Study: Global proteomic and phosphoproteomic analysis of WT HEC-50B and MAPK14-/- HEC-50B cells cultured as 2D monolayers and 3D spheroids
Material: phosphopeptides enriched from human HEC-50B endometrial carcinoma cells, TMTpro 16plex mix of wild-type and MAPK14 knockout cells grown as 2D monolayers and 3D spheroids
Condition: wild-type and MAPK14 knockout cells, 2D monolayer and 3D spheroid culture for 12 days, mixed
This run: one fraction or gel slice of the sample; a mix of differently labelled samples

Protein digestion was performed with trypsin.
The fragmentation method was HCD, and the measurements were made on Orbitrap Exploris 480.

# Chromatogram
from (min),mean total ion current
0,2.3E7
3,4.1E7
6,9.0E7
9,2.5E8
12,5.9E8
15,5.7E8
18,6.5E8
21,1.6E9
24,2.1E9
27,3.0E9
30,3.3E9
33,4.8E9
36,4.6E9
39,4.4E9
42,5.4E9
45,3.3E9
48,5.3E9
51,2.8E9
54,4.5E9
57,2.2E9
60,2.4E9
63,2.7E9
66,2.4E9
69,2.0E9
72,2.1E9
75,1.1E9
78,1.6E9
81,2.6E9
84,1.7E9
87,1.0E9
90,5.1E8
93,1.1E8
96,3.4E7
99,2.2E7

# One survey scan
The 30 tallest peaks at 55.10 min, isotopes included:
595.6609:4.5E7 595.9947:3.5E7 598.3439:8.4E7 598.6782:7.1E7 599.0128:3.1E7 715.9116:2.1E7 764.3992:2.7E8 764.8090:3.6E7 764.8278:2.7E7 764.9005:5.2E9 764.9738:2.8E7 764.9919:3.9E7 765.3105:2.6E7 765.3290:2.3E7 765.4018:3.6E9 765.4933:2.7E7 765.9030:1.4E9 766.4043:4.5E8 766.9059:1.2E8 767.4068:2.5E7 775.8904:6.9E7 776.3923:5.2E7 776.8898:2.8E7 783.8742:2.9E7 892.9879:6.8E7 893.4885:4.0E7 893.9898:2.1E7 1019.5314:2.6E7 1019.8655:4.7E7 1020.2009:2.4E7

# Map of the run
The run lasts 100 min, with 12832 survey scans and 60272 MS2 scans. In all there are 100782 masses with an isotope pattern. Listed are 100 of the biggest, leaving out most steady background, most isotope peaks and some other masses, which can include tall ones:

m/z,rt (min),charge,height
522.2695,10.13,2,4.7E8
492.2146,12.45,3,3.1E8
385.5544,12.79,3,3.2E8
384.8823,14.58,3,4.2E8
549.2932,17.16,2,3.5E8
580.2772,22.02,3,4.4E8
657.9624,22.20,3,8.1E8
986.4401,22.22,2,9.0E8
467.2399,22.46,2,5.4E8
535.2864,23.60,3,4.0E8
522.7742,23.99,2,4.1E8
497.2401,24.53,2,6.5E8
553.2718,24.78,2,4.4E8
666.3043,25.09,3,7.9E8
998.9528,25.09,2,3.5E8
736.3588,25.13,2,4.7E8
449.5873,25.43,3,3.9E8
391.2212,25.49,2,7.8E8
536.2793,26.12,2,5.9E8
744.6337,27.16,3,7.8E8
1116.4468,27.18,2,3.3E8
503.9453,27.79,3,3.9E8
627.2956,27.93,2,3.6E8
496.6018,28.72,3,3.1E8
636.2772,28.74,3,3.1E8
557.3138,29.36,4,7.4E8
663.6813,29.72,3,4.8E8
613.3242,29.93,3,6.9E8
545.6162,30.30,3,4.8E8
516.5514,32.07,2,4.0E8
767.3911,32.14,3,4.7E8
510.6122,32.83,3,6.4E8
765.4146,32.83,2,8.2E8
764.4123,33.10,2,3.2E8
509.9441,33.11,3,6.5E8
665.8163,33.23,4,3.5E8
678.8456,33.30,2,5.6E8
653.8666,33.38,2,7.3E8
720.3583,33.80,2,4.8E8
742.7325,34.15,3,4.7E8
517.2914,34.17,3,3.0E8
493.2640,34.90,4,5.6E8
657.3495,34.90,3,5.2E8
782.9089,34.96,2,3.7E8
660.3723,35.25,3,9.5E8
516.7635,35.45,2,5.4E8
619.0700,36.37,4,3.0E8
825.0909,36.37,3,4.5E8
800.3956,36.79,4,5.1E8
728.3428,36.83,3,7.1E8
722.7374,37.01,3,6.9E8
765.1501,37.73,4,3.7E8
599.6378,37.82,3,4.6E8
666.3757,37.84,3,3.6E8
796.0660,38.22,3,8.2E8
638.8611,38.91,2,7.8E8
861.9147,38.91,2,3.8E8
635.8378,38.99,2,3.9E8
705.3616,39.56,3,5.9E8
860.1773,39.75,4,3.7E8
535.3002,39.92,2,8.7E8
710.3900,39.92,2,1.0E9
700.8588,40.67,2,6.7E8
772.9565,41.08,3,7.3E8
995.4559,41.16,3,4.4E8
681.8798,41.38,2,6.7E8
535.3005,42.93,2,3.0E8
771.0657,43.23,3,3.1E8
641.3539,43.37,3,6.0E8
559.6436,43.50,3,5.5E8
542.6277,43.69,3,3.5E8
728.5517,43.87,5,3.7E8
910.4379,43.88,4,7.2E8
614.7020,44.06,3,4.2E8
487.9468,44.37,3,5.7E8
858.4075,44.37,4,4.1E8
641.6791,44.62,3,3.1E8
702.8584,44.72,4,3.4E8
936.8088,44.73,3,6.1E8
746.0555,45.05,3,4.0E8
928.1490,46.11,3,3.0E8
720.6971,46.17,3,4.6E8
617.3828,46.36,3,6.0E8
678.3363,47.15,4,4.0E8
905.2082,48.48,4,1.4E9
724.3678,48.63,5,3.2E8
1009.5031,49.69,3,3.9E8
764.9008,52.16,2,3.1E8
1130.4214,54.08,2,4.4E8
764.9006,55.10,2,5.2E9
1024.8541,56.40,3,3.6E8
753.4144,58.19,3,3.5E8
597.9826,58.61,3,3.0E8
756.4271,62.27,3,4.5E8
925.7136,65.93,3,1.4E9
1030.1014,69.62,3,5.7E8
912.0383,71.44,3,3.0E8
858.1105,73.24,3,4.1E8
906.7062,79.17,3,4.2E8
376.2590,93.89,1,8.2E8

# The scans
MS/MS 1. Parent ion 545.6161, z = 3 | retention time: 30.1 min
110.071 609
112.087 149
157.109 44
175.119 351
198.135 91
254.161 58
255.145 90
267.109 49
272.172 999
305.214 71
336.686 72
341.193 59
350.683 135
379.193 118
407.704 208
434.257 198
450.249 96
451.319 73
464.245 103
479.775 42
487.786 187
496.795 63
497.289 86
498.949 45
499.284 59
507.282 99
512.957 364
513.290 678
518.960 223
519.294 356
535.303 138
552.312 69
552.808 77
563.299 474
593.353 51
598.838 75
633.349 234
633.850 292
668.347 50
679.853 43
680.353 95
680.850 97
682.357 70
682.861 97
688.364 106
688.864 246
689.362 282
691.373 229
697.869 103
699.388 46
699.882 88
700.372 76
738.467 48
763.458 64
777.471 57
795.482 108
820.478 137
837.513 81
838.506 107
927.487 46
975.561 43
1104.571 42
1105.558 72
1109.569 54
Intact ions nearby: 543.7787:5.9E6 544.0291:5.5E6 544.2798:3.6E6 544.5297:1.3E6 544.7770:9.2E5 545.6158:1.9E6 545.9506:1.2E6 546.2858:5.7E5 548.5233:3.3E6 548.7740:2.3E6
Hits:
1. [+304.2071]-EEHGGLIRS[+79.9663]PR | confident
Identified fragments: 110.071 imm(H) | 112.087 imm(R-NH3) | 157.109 y1-H2O | 175.119 y1 | 254.161 y2-H2O | 255.145 y2-NH3 | 267.109 int EH | 272.172 y2 | 305.214 tag ion | 341.193 y3-H3PO4 | 350.683 b3++ | 379.193 b4++ | 407.704 b5++ | 434.257 b1 | 464.245 b6++ | 487.786 y9-H3PO4++ | 497.289 y4-H3PO4 | 512.957 precursor-H3PO4+++ | 513.290 precursor-H3PO4+++ 13C | 535.303 a2 | 552.312 y10-H3PO4++ | 563.299 b2 | 598.838 b8++ | 633.349 b9-H3PO4++ | 633.850 b9-H3PO4++ 13C | 837.513 y8-H3PO4 | 927.487 b6

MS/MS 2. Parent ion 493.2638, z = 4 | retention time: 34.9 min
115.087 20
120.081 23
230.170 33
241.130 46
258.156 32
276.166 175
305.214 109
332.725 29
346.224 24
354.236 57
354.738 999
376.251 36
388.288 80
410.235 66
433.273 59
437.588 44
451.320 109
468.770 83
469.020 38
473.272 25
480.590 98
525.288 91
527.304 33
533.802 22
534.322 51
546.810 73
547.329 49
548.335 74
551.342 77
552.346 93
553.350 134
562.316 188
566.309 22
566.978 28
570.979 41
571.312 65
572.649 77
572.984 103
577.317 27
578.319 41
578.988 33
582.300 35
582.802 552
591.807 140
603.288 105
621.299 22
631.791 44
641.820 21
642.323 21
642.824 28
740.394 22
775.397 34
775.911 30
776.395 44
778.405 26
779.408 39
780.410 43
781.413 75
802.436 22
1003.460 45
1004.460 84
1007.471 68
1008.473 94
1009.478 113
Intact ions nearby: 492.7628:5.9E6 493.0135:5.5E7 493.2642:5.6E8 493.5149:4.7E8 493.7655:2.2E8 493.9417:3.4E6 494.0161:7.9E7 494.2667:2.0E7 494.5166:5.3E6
Hits:
1. [+304.2071]-AGETRFT[+79.9663]DTRK[+304.2071] | confident
Identified fragments: 120.081 imm(F) | 258.156 int TR | 305.214 tag ion | 346.224 y3-NH3++ | 354.738 y3++ | 376.251 b1 | 410.235 b5++ | 433.273 b2 | 451.320 y1 | 468.770 precursor-H3PO4++++ | 469.020 precursor-H3PO4++++ 13C | 525.288 b7-H3PO4++ | 527.304 y6-H3PO4++ | 534.322 a3 | 562.316 b3 | 582.802 b8-H3PO4++ | 631.791 b8++ | 802.436 b5-NH3

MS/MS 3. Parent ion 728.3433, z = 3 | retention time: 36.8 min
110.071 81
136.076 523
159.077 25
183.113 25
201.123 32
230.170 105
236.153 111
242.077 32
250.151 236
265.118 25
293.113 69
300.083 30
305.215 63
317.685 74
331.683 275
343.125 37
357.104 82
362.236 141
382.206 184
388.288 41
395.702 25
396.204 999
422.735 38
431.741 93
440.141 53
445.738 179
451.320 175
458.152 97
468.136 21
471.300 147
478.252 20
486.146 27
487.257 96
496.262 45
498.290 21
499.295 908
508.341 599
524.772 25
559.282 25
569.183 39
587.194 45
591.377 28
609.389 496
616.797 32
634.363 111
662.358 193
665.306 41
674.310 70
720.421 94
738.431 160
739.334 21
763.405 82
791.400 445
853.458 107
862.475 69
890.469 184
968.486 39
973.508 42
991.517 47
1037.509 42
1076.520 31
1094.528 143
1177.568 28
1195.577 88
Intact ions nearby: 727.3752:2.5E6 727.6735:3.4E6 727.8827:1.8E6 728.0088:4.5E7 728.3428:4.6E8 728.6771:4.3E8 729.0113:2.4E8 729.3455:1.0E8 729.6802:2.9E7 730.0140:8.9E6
Hits:
1. [+304.2071]-GHYEVTGS[+79.9663]DDETGK[+304.2071] | confident
Identified fragments: 110.071 imm(H) | 136.076 imm(Y) | 159.077 int TG | 183.113 int VT-H2O | 201.123 int VT | 250.151 b2++ | 265.118 int YE-CO | 293.113 int YE | 305.215 tag ion | 331.683 b3++ | 362.236 b1 | 396.204 b4++ | 445.738 b5++ | 451.320 y1 | 471.300 a2 | 487.257 b6-H2O++ | 496.262 b6++ | 499.295 b2 | 508.341 y2 | 524.772 b7++ | 559.282 b8-H3PO4++ | 591.377 y3-H2O | 609.389 y3 | 616.797 b9-H3PO4++ | 634.363 a3 | 662.358 b3 | 674.310 b10-H3PO4++ | 720.421 y4-H2O | 738.431 y4 | 763.405 a4 | 791.400 b4 | 853.458 y5 | 862.475 a5 | 890.469 b5 | 968.486 y6 | 973.508 b6-H2O | 991.517 b6 | 1037.509 y7-H3PO4 | 1094.528 y8-H3PO4 | 1195.577 y9-H3PO4

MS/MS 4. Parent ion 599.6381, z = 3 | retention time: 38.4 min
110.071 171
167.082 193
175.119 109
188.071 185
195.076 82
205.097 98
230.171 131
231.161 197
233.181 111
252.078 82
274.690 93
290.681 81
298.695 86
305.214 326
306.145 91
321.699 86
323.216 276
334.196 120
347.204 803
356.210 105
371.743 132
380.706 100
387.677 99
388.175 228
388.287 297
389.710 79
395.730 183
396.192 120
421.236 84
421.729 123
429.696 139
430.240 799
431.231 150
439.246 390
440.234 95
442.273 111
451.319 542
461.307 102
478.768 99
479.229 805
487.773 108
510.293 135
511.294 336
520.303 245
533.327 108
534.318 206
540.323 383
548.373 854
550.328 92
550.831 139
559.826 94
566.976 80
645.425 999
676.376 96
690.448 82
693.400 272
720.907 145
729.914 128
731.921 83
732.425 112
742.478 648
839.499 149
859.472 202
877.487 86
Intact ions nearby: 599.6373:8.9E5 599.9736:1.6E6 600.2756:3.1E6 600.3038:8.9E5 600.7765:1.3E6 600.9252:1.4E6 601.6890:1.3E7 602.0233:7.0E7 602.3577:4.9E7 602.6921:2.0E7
Hits:
1. [+304.2071]-RYS[+79.9663]PS[+79.9663]PPPK[+304.2071] | confident
Identified fragments: 231.161 b1++ | 274.690 y2++ | 305.214 tag ion | 323.216 y3++ | 347.204 b3-H3PO4++ | 371.743 y4++ | 387.677 b3-NH3++ | 395.730 b4-H3PO4++ | 396.192 b3++ | 451.319 y1 | 479.229 b5-H3PO4++ | 548.373 y2 | 566.976 precursor-H3PO4+++ | 645.425 y3 | 693.400 b3-H3PO4 | 742.478 y4

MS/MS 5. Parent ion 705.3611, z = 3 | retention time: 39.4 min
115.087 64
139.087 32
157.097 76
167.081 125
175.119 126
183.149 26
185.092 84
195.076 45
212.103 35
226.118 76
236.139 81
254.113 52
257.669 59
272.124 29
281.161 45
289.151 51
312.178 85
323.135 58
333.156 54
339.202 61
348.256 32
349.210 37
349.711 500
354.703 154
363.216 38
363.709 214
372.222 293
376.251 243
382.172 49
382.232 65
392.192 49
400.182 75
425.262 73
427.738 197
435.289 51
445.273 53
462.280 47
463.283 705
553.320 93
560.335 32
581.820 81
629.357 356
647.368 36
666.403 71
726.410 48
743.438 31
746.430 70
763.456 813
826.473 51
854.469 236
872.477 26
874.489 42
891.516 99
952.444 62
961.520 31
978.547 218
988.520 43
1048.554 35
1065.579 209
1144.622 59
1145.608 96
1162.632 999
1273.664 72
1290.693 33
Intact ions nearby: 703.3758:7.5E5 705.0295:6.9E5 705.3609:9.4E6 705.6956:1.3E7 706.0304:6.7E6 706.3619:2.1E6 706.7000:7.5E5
Hits:
1. [+304.2071]-ASPS[+79.9663]PQPSSQPLQIHR | confident
Identified fragments: 157.097 int SP-CO | 167.081 int SP-H2O | 175.119 y1 | 185.092 int SP | 226.118 int PQ | 254.113 int PSS-H2O | 272.124 int PSS | 312.178 y2 | 339.202 int QPL | 348.256 a1 | 376.251 b1 | 382.232 y6++ | 400.182 int QPSS | 425.262 y3 | 435.289 a2 | 445.273 b2-H2O | 463.283 b2 | 553.320 y4 | 560.335 b3 | 581.820 y10++ | 629.357 b4-H3PO4 | 666.403 y5 | 726.410 b5-H3PO4 | 746.430 y6-NH3 | 763.456 y6 | 854.469 b6-H3PO4 | 874.489 y7-NH3 | 891.516 y7 | 952.444 b6 | 961.520 y8-NH3 | 978.547 y8 | 1048.554 y9-NH3 | 1065.579 y9 | 1144.622 y10-H2O | 1145.608 y10-NH3 | 1162.632 y10 | 1273.664 y11-NH3 | 1290.693 y11

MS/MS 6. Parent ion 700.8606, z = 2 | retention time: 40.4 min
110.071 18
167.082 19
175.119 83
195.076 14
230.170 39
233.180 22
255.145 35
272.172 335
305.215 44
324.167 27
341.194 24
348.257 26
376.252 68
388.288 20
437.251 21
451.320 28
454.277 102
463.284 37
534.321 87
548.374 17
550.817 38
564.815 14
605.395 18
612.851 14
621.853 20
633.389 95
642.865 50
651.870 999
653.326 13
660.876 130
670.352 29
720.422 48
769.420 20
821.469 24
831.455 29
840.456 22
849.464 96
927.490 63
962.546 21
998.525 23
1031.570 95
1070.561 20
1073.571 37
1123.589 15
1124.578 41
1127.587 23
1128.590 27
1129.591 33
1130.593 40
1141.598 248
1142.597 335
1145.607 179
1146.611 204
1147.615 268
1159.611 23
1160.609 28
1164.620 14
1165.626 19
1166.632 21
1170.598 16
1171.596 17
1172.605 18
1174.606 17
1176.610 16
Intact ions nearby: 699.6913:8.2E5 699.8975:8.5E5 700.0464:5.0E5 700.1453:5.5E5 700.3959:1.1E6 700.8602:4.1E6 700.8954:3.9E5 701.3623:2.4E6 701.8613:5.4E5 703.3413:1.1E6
Hits:
1. [+304.2071]-ASAVSELS[+79.9663]PR | confident
Identified fragments: 175.119 y1 | 255.145 y2-NH3 | 272.172 y2 | 305.215 tag ion | 341.194 y3-H3PO4 | 348.257 a1 | 376.252 b1 | 454.277 y4-H3PO4 | 463.284 b2 | 534.321 b3 | 605.395 a4 | 633.389 b4 | 651.870 precursor-H3PO4++ | 670.352 y6-H3PO4 | 720.422 b5 | 769.420 y7-H3PO4 | 821.469 a6 | 831.455 b6-H2O | 840.456 y8-H3PO4 | 849.464 b6 | 927.490 y9-H3PO4 | 962.546 b7 | 1031.570 b8-H3PO4

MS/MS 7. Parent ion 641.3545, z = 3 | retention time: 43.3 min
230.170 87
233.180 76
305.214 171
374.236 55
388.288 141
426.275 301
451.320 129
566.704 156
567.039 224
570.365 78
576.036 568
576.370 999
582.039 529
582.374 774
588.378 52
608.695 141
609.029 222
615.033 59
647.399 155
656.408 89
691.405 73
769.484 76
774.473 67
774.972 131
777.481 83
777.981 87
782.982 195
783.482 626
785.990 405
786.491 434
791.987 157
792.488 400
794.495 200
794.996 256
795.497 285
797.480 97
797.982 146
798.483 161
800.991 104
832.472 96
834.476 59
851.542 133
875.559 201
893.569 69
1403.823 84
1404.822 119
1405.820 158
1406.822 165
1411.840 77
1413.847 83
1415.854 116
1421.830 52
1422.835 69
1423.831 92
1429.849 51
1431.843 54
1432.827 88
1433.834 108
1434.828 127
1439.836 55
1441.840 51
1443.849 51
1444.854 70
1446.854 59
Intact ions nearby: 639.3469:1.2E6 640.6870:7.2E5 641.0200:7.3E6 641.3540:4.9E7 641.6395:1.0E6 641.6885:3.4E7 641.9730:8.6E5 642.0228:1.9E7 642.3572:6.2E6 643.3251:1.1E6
Hits:
1. [+304.2071]-S[+79.9663]K[+304.2071]S[+79.9663]PFRK[+304.2071] | fairly confident
Identified fragments: 305.214 tag ion | 426.275 y4++ | 451.320 y1 | 608.695 precursor-H3PO4+++ | 609.029 precursor-H3PO4+++ 13C | 851.542 y4 | 1432.827 y6-H2O | 1433.834 y6-NH3 | 1434.828 y6-NH3 13C

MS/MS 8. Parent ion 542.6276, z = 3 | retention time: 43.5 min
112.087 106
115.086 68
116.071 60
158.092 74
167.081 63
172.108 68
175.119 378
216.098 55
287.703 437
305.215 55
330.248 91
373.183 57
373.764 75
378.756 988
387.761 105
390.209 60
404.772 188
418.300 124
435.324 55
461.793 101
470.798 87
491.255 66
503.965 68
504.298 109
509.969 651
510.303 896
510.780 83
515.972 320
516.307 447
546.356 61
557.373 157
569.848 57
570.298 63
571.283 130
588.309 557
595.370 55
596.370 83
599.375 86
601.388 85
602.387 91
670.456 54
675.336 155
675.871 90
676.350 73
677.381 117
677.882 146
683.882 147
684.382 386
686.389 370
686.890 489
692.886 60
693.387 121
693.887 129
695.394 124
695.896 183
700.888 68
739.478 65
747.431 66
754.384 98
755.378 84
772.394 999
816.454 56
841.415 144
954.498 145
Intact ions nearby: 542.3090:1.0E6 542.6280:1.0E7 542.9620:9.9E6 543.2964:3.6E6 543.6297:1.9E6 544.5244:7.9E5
Hits:
1. [+304.2071]-LRLS[+79.9663]PSPTSQR | confident
Identified fragments: 112.087 imm(R-NH3) | 158.092 y1-NH3 | 175.119 y1 | 216.098 int SQ | 287.703 b2++ | 305.215 tag ion | 373.183 y3-NH3 | 378.756 b4-H3PO4++ | 390.209 y3 | 418.300 b1 | 470.798 b6-H3PO4++ | 491.255 y4 | 509.969 precursor-H3PO4+++ | 510.303 precursor-H3PO4+++ 13C | 510.780 b6-H2O++ | 557.373 b2-NH3 | 569.848 b8-H3PO4++ | 570.298 y5-H2O | 571.283 y5-NH3 | 588.309 y5 | 670.456 b3-NH3 | 675.336 y6 | 754.384 y7-H2O | 772.394 y7 | 841.415 y8-H3PO4 | 954.498 y9-H3PO4

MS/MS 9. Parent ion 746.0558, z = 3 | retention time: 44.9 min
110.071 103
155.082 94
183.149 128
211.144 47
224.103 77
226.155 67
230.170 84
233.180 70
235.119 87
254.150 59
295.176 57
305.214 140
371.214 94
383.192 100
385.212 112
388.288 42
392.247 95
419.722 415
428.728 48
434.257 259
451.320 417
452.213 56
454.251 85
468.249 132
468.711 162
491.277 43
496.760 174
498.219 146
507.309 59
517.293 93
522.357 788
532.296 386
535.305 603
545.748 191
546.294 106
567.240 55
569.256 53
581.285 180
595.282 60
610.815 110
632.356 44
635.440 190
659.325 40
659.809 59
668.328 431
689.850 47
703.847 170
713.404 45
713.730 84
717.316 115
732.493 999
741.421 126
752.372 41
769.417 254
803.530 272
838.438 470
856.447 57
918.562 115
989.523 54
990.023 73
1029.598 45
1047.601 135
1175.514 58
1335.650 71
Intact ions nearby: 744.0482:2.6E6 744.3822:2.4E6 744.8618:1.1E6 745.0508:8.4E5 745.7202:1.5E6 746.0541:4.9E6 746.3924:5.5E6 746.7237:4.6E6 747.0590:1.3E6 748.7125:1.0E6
Hits:
1. [+304.2071]-ETPHS[+79.9663]PGVEDAPIAK[+304.2071] | confident
Identified fragments: 110.071 imm(H) | 155.082 int PG | 183.149 int PI-CO | 211.144 int PI | 235.119 int PH | 254.150 int PGV | 305.214 tag ion | 383.192 int PGVE | 385.212 b4++ | 419.722 b5-H3PO4++ | 434.257 b1 | 451.320 y1 | 468.249 b6-H3PO4++ | 468.711 b5++ | 496.760 b7-H3PO4++ | 498.219 int PGVED | 507.309 a2 | 517.293 b2-H2O | 522.357 y2 | 535.305 b2 | 545.748 b7++ | 546.294 b8-H3PO4++ | 569.256 int PGVEDA | 595.282 b8++ | 610.815 b9-H3PO4++ | 632.356 b3 | 635.440 y3 | 659.809 b9++ | 668.328 b10-H3PO4++ | 703.847 b11-H3PO4++ | 717.316 b10++ | 732.493 y4 | 741.421 a4 | 752.372 b12-H3PO4++ | 769.417 b4 | 803.530 y5 | 838.438 b5-H3PO4 | 918.562 y6 | 1029.598 y7-H2O | 1047.601 y7 | 1335.650 b10-H3PO4

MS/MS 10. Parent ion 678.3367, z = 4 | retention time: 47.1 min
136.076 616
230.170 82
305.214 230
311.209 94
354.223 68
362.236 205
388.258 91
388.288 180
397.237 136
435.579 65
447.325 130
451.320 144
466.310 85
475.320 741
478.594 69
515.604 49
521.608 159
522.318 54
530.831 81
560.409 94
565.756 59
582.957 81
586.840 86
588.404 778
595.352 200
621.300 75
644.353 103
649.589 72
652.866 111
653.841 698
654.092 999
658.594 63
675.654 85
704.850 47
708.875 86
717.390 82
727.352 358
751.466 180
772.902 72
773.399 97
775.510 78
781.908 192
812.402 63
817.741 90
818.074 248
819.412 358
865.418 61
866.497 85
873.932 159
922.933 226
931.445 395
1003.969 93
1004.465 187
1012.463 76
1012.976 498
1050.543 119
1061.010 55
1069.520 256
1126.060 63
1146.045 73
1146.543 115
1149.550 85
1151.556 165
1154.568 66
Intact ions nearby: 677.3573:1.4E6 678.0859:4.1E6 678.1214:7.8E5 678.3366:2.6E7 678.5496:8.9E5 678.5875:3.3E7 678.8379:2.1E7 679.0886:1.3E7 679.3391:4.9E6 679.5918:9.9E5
Hits:
1. [+304.2071]-GLLYDS[+79.9663]DEEDEERPARK[+304.2071] | confident
Identified fragments: 136.076 imm(Y) | 305.214 tag ion | 311.209 y5+++ | 354.223 y6+++ | 362.236 b1 | 388.258 y4++ | 397.237 y7+++ | 435.579 y8+++ | 447.325 a2 | 451.320 y1 | 466.310 y5++ | 475.320 b2 | 478.594 y9+++ | 521.608 y10+++ | 522.318 y6-NH3++ | 530.831 y6++ | 560.409 a3 | 586.840 y7-NH3++ | 588.404 b3 | 595.352 y7++ | 644.353 y8-NH3++ | 652.866 y8++ | 653.841 precursor-H3PO4++++ | 654.092 precursor-H3PO4++++ 13C | 708.875 y9-NH3++ | 717.390 y9++ | 751.466 b4 | 772.902 y10-H2O++ | 773.399 y10-NH3++ | 775.510 y4 | 781.908 y10++ | 866.497 b5 | 873.932 y12-H3PO4++ | 931.445 y13-H3PO4++ | 1012.976 y14-H3PO4++ | 1050.543 b7-H3PO4 | 1069.520 y15-H3PO4++ | 1126.060 y16-H3PO4++

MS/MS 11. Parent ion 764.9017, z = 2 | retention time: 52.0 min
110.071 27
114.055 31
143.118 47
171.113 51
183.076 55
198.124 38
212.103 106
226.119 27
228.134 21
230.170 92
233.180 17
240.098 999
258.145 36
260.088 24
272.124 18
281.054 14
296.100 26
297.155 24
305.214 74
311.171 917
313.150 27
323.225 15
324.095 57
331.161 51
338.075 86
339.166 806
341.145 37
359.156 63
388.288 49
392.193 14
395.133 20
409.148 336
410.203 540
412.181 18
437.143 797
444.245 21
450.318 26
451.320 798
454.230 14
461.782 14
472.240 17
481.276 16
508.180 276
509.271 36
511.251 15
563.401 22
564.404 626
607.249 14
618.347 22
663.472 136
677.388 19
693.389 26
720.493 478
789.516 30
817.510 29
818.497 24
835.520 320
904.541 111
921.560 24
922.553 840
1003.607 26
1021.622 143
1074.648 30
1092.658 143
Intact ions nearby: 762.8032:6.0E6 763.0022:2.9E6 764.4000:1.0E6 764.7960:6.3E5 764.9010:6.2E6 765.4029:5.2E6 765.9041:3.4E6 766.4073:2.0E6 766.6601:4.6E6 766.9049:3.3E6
Hits:
1. [+42.0106]-AS[+79.9663]GVAVSDGVIK[+304.2071] | confident
Identified fragments: 114.055 b1 | 143.118 int VA-CO | 171.113 int VA | 183.076 b2-H3PO4 | 228.134 int GVA | 240.098 b3-H3PO4 | 258.145 int AVS | 260.088 int SDG | 272.124 int DGV | 281.054 b2 | 305.214 tag ion | 324.095 int S[+79.9663]GV | 338.075 b3 | 339.166 b4-H3PO4 | 359.156 int VSDG | 395.133 int S[+79.9663]GVA | 409.148 a4 | 410.203 b5-H3PO4 | 437.143 b4 | 451.320 y1 | 461.782 y6++ | 508.180 b5 | 509.271 b6-H3PO4 | 564.404 y2 | 607.249 b6 | 663.472 y3 | 720.493 y4 | 817.510 y5-H2O | 818.497 y5-NH3 | 835.520 y5 | 904.541 y6-H2O | 922.553 y6 | 1003.607 y7-H2O | 1021.622 y7 | 1074.648 y8-H2O | 1092.658 y8

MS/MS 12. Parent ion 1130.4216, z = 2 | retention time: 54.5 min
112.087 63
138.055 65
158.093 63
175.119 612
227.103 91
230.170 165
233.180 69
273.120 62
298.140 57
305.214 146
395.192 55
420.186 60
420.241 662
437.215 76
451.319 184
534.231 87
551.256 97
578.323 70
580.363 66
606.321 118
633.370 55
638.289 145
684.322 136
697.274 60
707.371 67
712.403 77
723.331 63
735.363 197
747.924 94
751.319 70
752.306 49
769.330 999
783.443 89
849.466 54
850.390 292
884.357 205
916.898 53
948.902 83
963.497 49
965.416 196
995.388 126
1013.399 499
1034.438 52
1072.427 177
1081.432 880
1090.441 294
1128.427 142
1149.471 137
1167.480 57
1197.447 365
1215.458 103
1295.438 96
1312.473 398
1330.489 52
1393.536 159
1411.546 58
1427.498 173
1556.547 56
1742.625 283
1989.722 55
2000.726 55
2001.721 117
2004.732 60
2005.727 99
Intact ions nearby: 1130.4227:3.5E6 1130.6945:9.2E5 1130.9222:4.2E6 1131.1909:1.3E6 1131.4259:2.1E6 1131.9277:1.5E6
Hits:
1. [+304.2071]-DWEDDS[+79.9663]DEDMSNFDR | confident
Identified fragments: 112.087 imm(R-NH3) | 158.093 y1-NH3 | 175.119 y1 | 273.120 y2-NH3 | 305.214 tag ion | 420.186 y3-NH3 | 420.241 b1 | 437.215 y3 | 534.231 y4-NH3 | 551.256 y4 | 578.323 a2 | 606.321 b2 | 638.289 y5 | 707.371 a3 | 735.363 b3 | 751.319 y6-H2O | 752.306 y6-NH3 | 769.330 y6 | 850.390 b4 | 884.357 y7 | 965.416 b5 | 995.388 y8-H2O | 1013.399 y8 | 1034.438 b6-H3PO4 | 1081.432 precursor-H3PO4++ | 1128.427 y9 | 1149.471 b7-H3PO4 | 1197.447 y10-H3PO4 | 1312.473 y11-H3PO4 | 1393.536 b9-H3PO4 | 1427.498 y12-H3PO4 | 1556.547 y13-H3PO4 | 1742.625 y14-H3PO4

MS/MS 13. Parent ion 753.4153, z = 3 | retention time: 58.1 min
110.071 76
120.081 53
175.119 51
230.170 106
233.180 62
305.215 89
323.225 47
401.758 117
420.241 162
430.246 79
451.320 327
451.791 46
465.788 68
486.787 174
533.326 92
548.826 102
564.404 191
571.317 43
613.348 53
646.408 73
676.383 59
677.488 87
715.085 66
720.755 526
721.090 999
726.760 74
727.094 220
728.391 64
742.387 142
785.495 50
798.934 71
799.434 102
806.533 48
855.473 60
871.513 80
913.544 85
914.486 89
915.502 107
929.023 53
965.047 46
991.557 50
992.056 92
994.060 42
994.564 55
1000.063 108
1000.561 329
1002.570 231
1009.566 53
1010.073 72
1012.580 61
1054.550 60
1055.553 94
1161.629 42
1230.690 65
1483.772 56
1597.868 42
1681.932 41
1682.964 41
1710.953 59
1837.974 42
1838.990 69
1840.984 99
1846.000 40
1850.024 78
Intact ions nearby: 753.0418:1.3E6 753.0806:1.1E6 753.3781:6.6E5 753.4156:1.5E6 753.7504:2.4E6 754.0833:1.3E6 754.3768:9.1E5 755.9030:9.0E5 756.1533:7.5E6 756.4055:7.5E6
Hits:
1. [+304.2071]-DIIRQPS[+79.9663]EEEIIK[+304.2071] | confident
Identified fragments: 305.215 tag ion | 401.758 b4++ | 420.241 b1 | 451.320 y1 | 465.788 b5++ | 533.326 b2 | 548.826 b7-H3PO4++ | 564.404 y2 | 613.348 b8-H3PO4++ | 646.408 b3 | 677.488 y3 | 720.755 precursor-H3PO4+++ | 721.090 precursor-H3PO4+++ 13C | 742.387 b10-H3PO4++ | 798.934 b11-H3PO4++ | 799.434 b11-H3PO4++ 13C | 806.533 y4 | 855.473 b12-H3PO4++ | 913.544 b5-NH3 | 1230.690 y8-H3PO4 | 1483.772 b10-H3PO4 | 1838.990 y12

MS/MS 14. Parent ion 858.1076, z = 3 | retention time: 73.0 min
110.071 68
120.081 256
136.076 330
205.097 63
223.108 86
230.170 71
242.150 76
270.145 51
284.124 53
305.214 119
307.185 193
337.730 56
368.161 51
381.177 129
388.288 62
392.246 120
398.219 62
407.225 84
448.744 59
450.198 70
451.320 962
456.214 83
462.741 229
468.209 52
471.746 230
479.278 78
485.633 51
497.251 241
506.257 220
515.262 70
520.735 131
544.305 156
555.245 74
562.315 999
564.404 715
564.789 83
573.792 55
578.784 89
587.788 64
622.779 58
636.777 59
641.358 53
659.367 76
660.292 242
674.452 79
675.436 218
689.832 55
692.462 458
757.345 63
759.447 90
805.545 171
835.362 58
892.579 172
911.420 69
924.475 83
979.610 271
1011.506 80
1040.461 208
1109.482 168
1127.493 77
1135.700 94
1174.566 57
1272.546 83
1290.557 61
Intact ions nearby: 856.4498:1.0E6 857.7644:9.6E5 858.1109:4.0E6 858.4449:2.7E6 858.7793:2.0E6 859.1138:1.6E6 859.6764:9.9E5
Hits:
1. [+304.2071]-SST[+79.9663]PPGESYFGVSSLQLK[+304.2071] | fairly confident
2. [+304.2071]-SS[+79.9663]TPPGESYFGVSSLQLK[+304.2071] | doubtful
Identified fragments under the best match: 120.081 imm(F) | 136.076 imm(Y) | 205.097 int FG | 242.150 int LQ | 284.124 int PGE | 305.214 tag ion | 368.161 int YFG | 381.177 int PPGE | 392.246 b1 | 451.320 y1 | 468.209 int PPGES | 479.278 b2 | 562.315 b3-H3PO4 | 564.404 y2 | 659.367 b4-H3PO4 | 660.292 b3 | 674.452 y3-H2O | 675.436 y3-NH3 | 692.462 y3 | 757.345 b4 | 805.545 y4 | 892.579 y5 | 911.420 b6 | 979.610 y6 | 1040.461 b7 | 1109.482 b8-H2O | 1127.493 b8 | 1135.700 y8 | 1272.546 b9-H2O | 1290.557 b9

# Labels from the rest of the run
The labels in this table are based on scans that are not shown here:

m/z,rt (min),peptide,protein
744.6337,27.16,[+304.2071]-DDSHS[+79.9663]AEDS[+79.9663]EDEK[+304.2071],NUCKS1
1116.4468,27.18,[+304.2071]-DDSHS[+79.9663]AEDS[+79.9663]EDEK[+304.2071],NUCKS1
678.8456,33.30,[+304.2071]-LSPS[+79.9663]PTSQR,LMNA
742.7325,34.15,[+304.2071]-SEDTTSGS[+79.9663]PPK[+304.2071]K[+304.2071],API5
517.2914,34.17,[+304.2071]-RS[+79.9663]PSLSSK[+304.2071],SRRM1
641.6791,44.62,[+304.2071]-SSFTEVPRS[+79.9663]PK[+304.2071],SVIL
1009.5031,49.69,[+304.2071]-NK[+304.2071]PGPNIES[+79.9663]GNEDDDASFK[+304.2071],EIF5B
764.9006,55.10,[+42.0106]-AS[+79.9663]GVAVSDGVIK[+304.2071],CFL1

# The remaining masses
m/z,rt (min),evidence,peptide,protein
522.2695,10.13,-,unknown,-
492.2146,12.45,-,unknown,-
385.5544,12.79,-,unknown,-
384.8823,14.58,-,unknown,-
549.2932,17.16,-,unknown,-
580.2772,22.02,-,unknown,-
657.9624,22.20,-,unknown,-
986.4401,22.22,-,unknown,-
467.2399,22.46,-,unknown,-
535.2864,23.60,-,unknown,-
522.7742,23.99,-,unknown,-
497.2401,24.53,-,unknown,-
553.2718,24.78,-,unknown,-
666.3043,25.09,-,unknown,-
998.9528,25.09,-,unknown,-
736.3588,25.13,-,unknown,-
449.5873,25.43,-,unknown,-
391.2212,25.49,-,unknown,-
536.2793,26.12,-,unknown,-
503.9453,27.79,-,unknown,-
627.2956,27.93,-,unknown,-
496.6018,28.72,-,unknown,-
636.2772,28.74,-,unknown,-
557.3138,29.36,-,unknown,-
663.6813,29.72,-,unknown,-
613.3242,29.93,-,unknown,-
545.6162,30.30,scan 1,[+304.2071]-EEHGGLIRS[+79.9663]PR,U2AF2
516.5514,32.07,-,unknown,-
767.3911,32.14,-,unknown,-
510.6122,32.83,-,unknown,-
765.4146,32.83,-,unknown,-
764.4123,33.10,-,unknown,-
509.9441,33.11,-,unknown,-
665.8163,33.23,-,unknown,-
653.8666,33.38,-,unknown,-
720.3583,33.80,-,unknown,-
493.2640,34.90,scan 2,[+304.2071]-AGETRFT[+79.9663]DTRK[+304.2071],EEF2
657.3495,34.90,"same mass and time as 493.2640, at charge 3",[+304.2071]-AGETRFT[+79.9663]DTRK[+304.2071],EEF2
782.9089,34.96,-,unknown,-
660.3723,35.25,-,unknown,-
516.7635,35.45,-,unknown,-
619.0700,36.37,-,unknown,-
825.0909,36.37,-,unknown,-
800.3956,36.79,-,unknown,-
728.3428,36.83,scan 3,[+304.2071]-GHYEVTGS[+79.9663]DDETGK[+304.2071],AHNAK
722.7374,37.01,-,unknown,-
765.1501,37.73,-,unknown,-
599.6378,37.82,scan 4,[+304.2071]-RYS[+79.9663]PS[+79.9663]PPPK[+304.2071],SRRM1
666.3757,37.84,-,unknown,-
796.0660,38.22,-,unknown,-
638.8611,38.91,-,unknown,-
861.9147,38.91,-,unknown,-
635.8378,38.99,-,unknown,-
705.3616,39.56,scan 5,[+304.2071]-ASPS[+79.9663]PQPSSQPLQIHR,EML4
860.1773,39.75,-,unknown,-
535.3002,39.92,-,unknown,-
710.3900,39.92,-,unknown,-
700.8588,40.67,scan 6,[+304.2071]-ASAVSELS[+79.9663]PR,THRAP3
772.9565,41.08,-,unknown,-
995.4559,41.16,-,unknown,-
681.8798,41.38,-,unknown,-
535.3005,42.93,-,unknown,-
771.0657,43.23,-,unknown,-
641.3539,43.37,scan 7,[+304.2071]-S[+79.9663]K[+304.2071]S[+79.9663]PFRK[+304.2071],RBM39
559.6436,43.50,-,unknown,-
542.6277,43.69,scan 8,[+304.2071]-LRLS[+79.9663]PSPTSQR,LMNA
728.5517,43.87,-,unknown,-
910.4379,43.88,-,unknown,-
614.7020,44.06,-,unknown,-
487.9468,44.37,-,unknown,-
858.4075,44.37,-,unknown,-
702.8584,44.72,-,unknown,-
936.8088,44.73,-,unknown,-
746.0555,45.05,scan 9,[+304.2071]-ETPHS[+79.9663]PGVEDAPIAK[+304.2071],LIMA1
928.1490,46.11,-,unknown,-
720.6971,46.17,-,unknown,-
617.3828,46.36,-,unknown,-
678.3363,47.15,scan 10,[+304.2071]-GLLYDS[+79.9663]DEEDEERPARK[+304.2071],MCM2
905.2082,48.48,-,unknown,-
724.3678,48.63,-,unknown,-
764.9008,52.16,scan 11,[+42.0106]-AS[+79.9663]GVAVSDGVIK[+304.2071],CFL1
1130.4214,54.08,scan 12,[+304.2071]-DWEDDS[+79.9663]DEDMSNFDR,PTGES3
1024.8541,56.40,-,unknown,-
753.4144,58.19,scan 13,[+304.2071]-DIIRQPS[+79.9663]EEEIIK[+304.2071],PEA15
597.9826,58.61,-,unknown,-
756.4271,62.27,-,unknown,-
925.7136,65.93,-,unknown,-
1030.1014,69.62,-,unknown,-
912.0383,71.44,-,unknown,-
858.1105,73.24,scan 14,[+304.2071]-SST[+79.9663]PPGESYFGVSSLQLK[+304.2071] (site uncertain),SRRM2
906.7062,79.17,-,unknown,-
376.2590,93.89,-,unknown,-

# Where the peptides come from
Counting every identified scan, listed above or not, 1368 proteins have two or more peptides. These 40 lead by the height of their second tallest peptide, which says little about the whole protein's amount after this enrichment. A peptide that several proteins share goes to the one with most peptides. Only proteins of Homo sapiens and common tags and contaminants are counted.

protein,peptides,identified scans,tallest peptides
"Prelamin-A/C (LMNA, P02545)",12,18,5.6E8 3.5E8 8.0E6
"Nuclear ubiquitous casein and cyclin-dependent kinase substrate 1 (NUCKS1, Q9H1E3)",28,50,7.8E8 3.2E8 2.9E8
"Serine/arginine repetitive matrix protein 1 (SRRM1, Q8IYB3)",46,70,4.6E8 3.0E8 2.9E8
"Serine/arginine repetitive matrix protein 2 (SRRM2, Q9UQ35)",87,110,4.1E8 2.9E8 2.3E8
"Neuroblast differentiation-associated protein AHNAK (AHNAK, Q09666)",34,44,7.1E8 2.0E8 1.2E8
"Splicing factor U2AF 65 kDa subunit (U2AF2, P26368)",4,5,4.8E8 2.0E8 1.5E7
"Thyroid hormone receptor-associated protein 3 (THRAP3, Q9Y2W1)",15,17,6.7E8 1.1E8 6.9E7
"C-Jun-amino-terminal kinase-interacting protein 4 (SPAG9, O60271)",14,21,1.1E8 1.0E8 5.3E7
"Ribosome-binding protein 1 (RRBP1, Q9P2E9)",6,6,2.1E8 1.0E8 4.8E7
"182 kDa tankyrase-1-binding protein (TNKS1BP1, Q9C0C2)",17,21,1.1E8 9.1E7 8.9E7
"Microtubule-associated protein 4 (MAP4, P27816)",13,16,2.4E8 8.5E7 5.8E7
"Enhancer of mRNA-decapping protein 4 (EDC4, Q6P2E9)",9,9,8.9E7 8.2E7 7.0E7
"Beta-1-syntrophin (SNTB1, Q13884)",5,6,1.7E8 7.6E7 2.8E6
"Glyceraldehyde-3-phosphate dehydrogenase (GAPDH, P04406)",12,45,7.6E7 7.3E7 2.6E7
"RNA-binding protein 14 (RBM14, Q96PK6)",5,6,1.1E8 6.9E7 0
"Microtubule-associated protein 1B (MAP1B, P46821)",22,36,8.5E7 6.4E7 3.8E7
"Nucleophosmin (NPM1, P06748)",12,22,1.2E8 6.4E7 4.4E7
"Bcl-2-associated transcription factor 1 (BCLAF1, Q9NYF8)",22,26,8.2E7 6.3E7 5.0E7
"DNA replication licensing factor MCM3 (MCM3, P25205)",4,7,9.0E7 6.1E7 2.1E7
"Small glutamine-rich tetratricopeptide repeat-containing protein alpha (SGTA, O43765)",2,4,1.6E8 5.9E7
"TP53-binding protein 1 (TP53BP1, Q12888)",27,38,5.9E7 5.8E7 1.6E7
"Ataxin-2-like protein (ATXN2L, Q8WWM7)",7,12,6.5E7 5.7E7 5.3E7
"U1 small nuclear ribonucleoprotein 70 kDa (SNRNP70, P08621)",5,6,7.9E8 5.5E7 4.4E6
"Membrane-associated progesterone receptor component 1 (PGRMC1, O00264)",2,3,9.8E7 5.3E7
"MARCKS-related protein (MARCKSL1, P49006)",5,12,7.4E7 5.2E7 3.7E7
"CLIP-associating protein 1 (CLASP1, Q7Z460)",10,12,9.2E7 5.1E7 5.3E6
"Calcium-regulated heat-stable protein 1 (CARHSP1, Q9Y2V2)",7,7,1.0E8 4.9E7 8.4E5
"Cordon-bleu protein-like 1 (COBLL1, Q53SF7)",19,28,2.5E8 4.5E7 1.7E7
"Protein IWS1 homolog (IWS1, Q96ST2)",14,17,8.0E7 4.3E7 1.1E7
"Histone H1.4 (H1-4, P10412)",3,3,2.1E8 4.3E7 1.6E7
"RNA-binding protein with serine-rich domain 1 (RNPS1, Q15287)",3,3,1.4E8 4.3E7 0
"ATP-binding cassette sub-family F member 1 (ABCF1, Q8NE71)",4,6,6.9E7 4.2E7 3.6E7
"Peptidyl-prolyl cis-trans isomerase G (PPIG, Q13427)",8,10,1.4E8 4.1E7 1.3E7
"FMR1-interacting protein NUFIP2 (NUFIP2, Q7Z417)",8,8,4.4E7 4.0E7 2.6E6
"Elongation factor 2 (EEF2, P13639)",5,5,5.6E8 4.0E7 6.7E6
"DNA replication licensing factor MCM2 (MCM2, P49736)",4,6,4.0E8 3.9E7 0
"Alpha-2-HS-glycoprotein (AHSG, P12763, Bos taurus), a common contaminant",16,30,7.2E7 3.8E7 9.7E6
"Cofilin-1 (CFL1, P23528)",10,31,5.2E9 3.6E7 5.5E6
"Ataxin-2 (ATXN2, Q99700)",5,7,1.0E8 3.6E7 1.4E7
"WASH complex subunit 2A (WASHC2A, Q641Q2)",17,19,4.7E7 3.5E7 1.7E7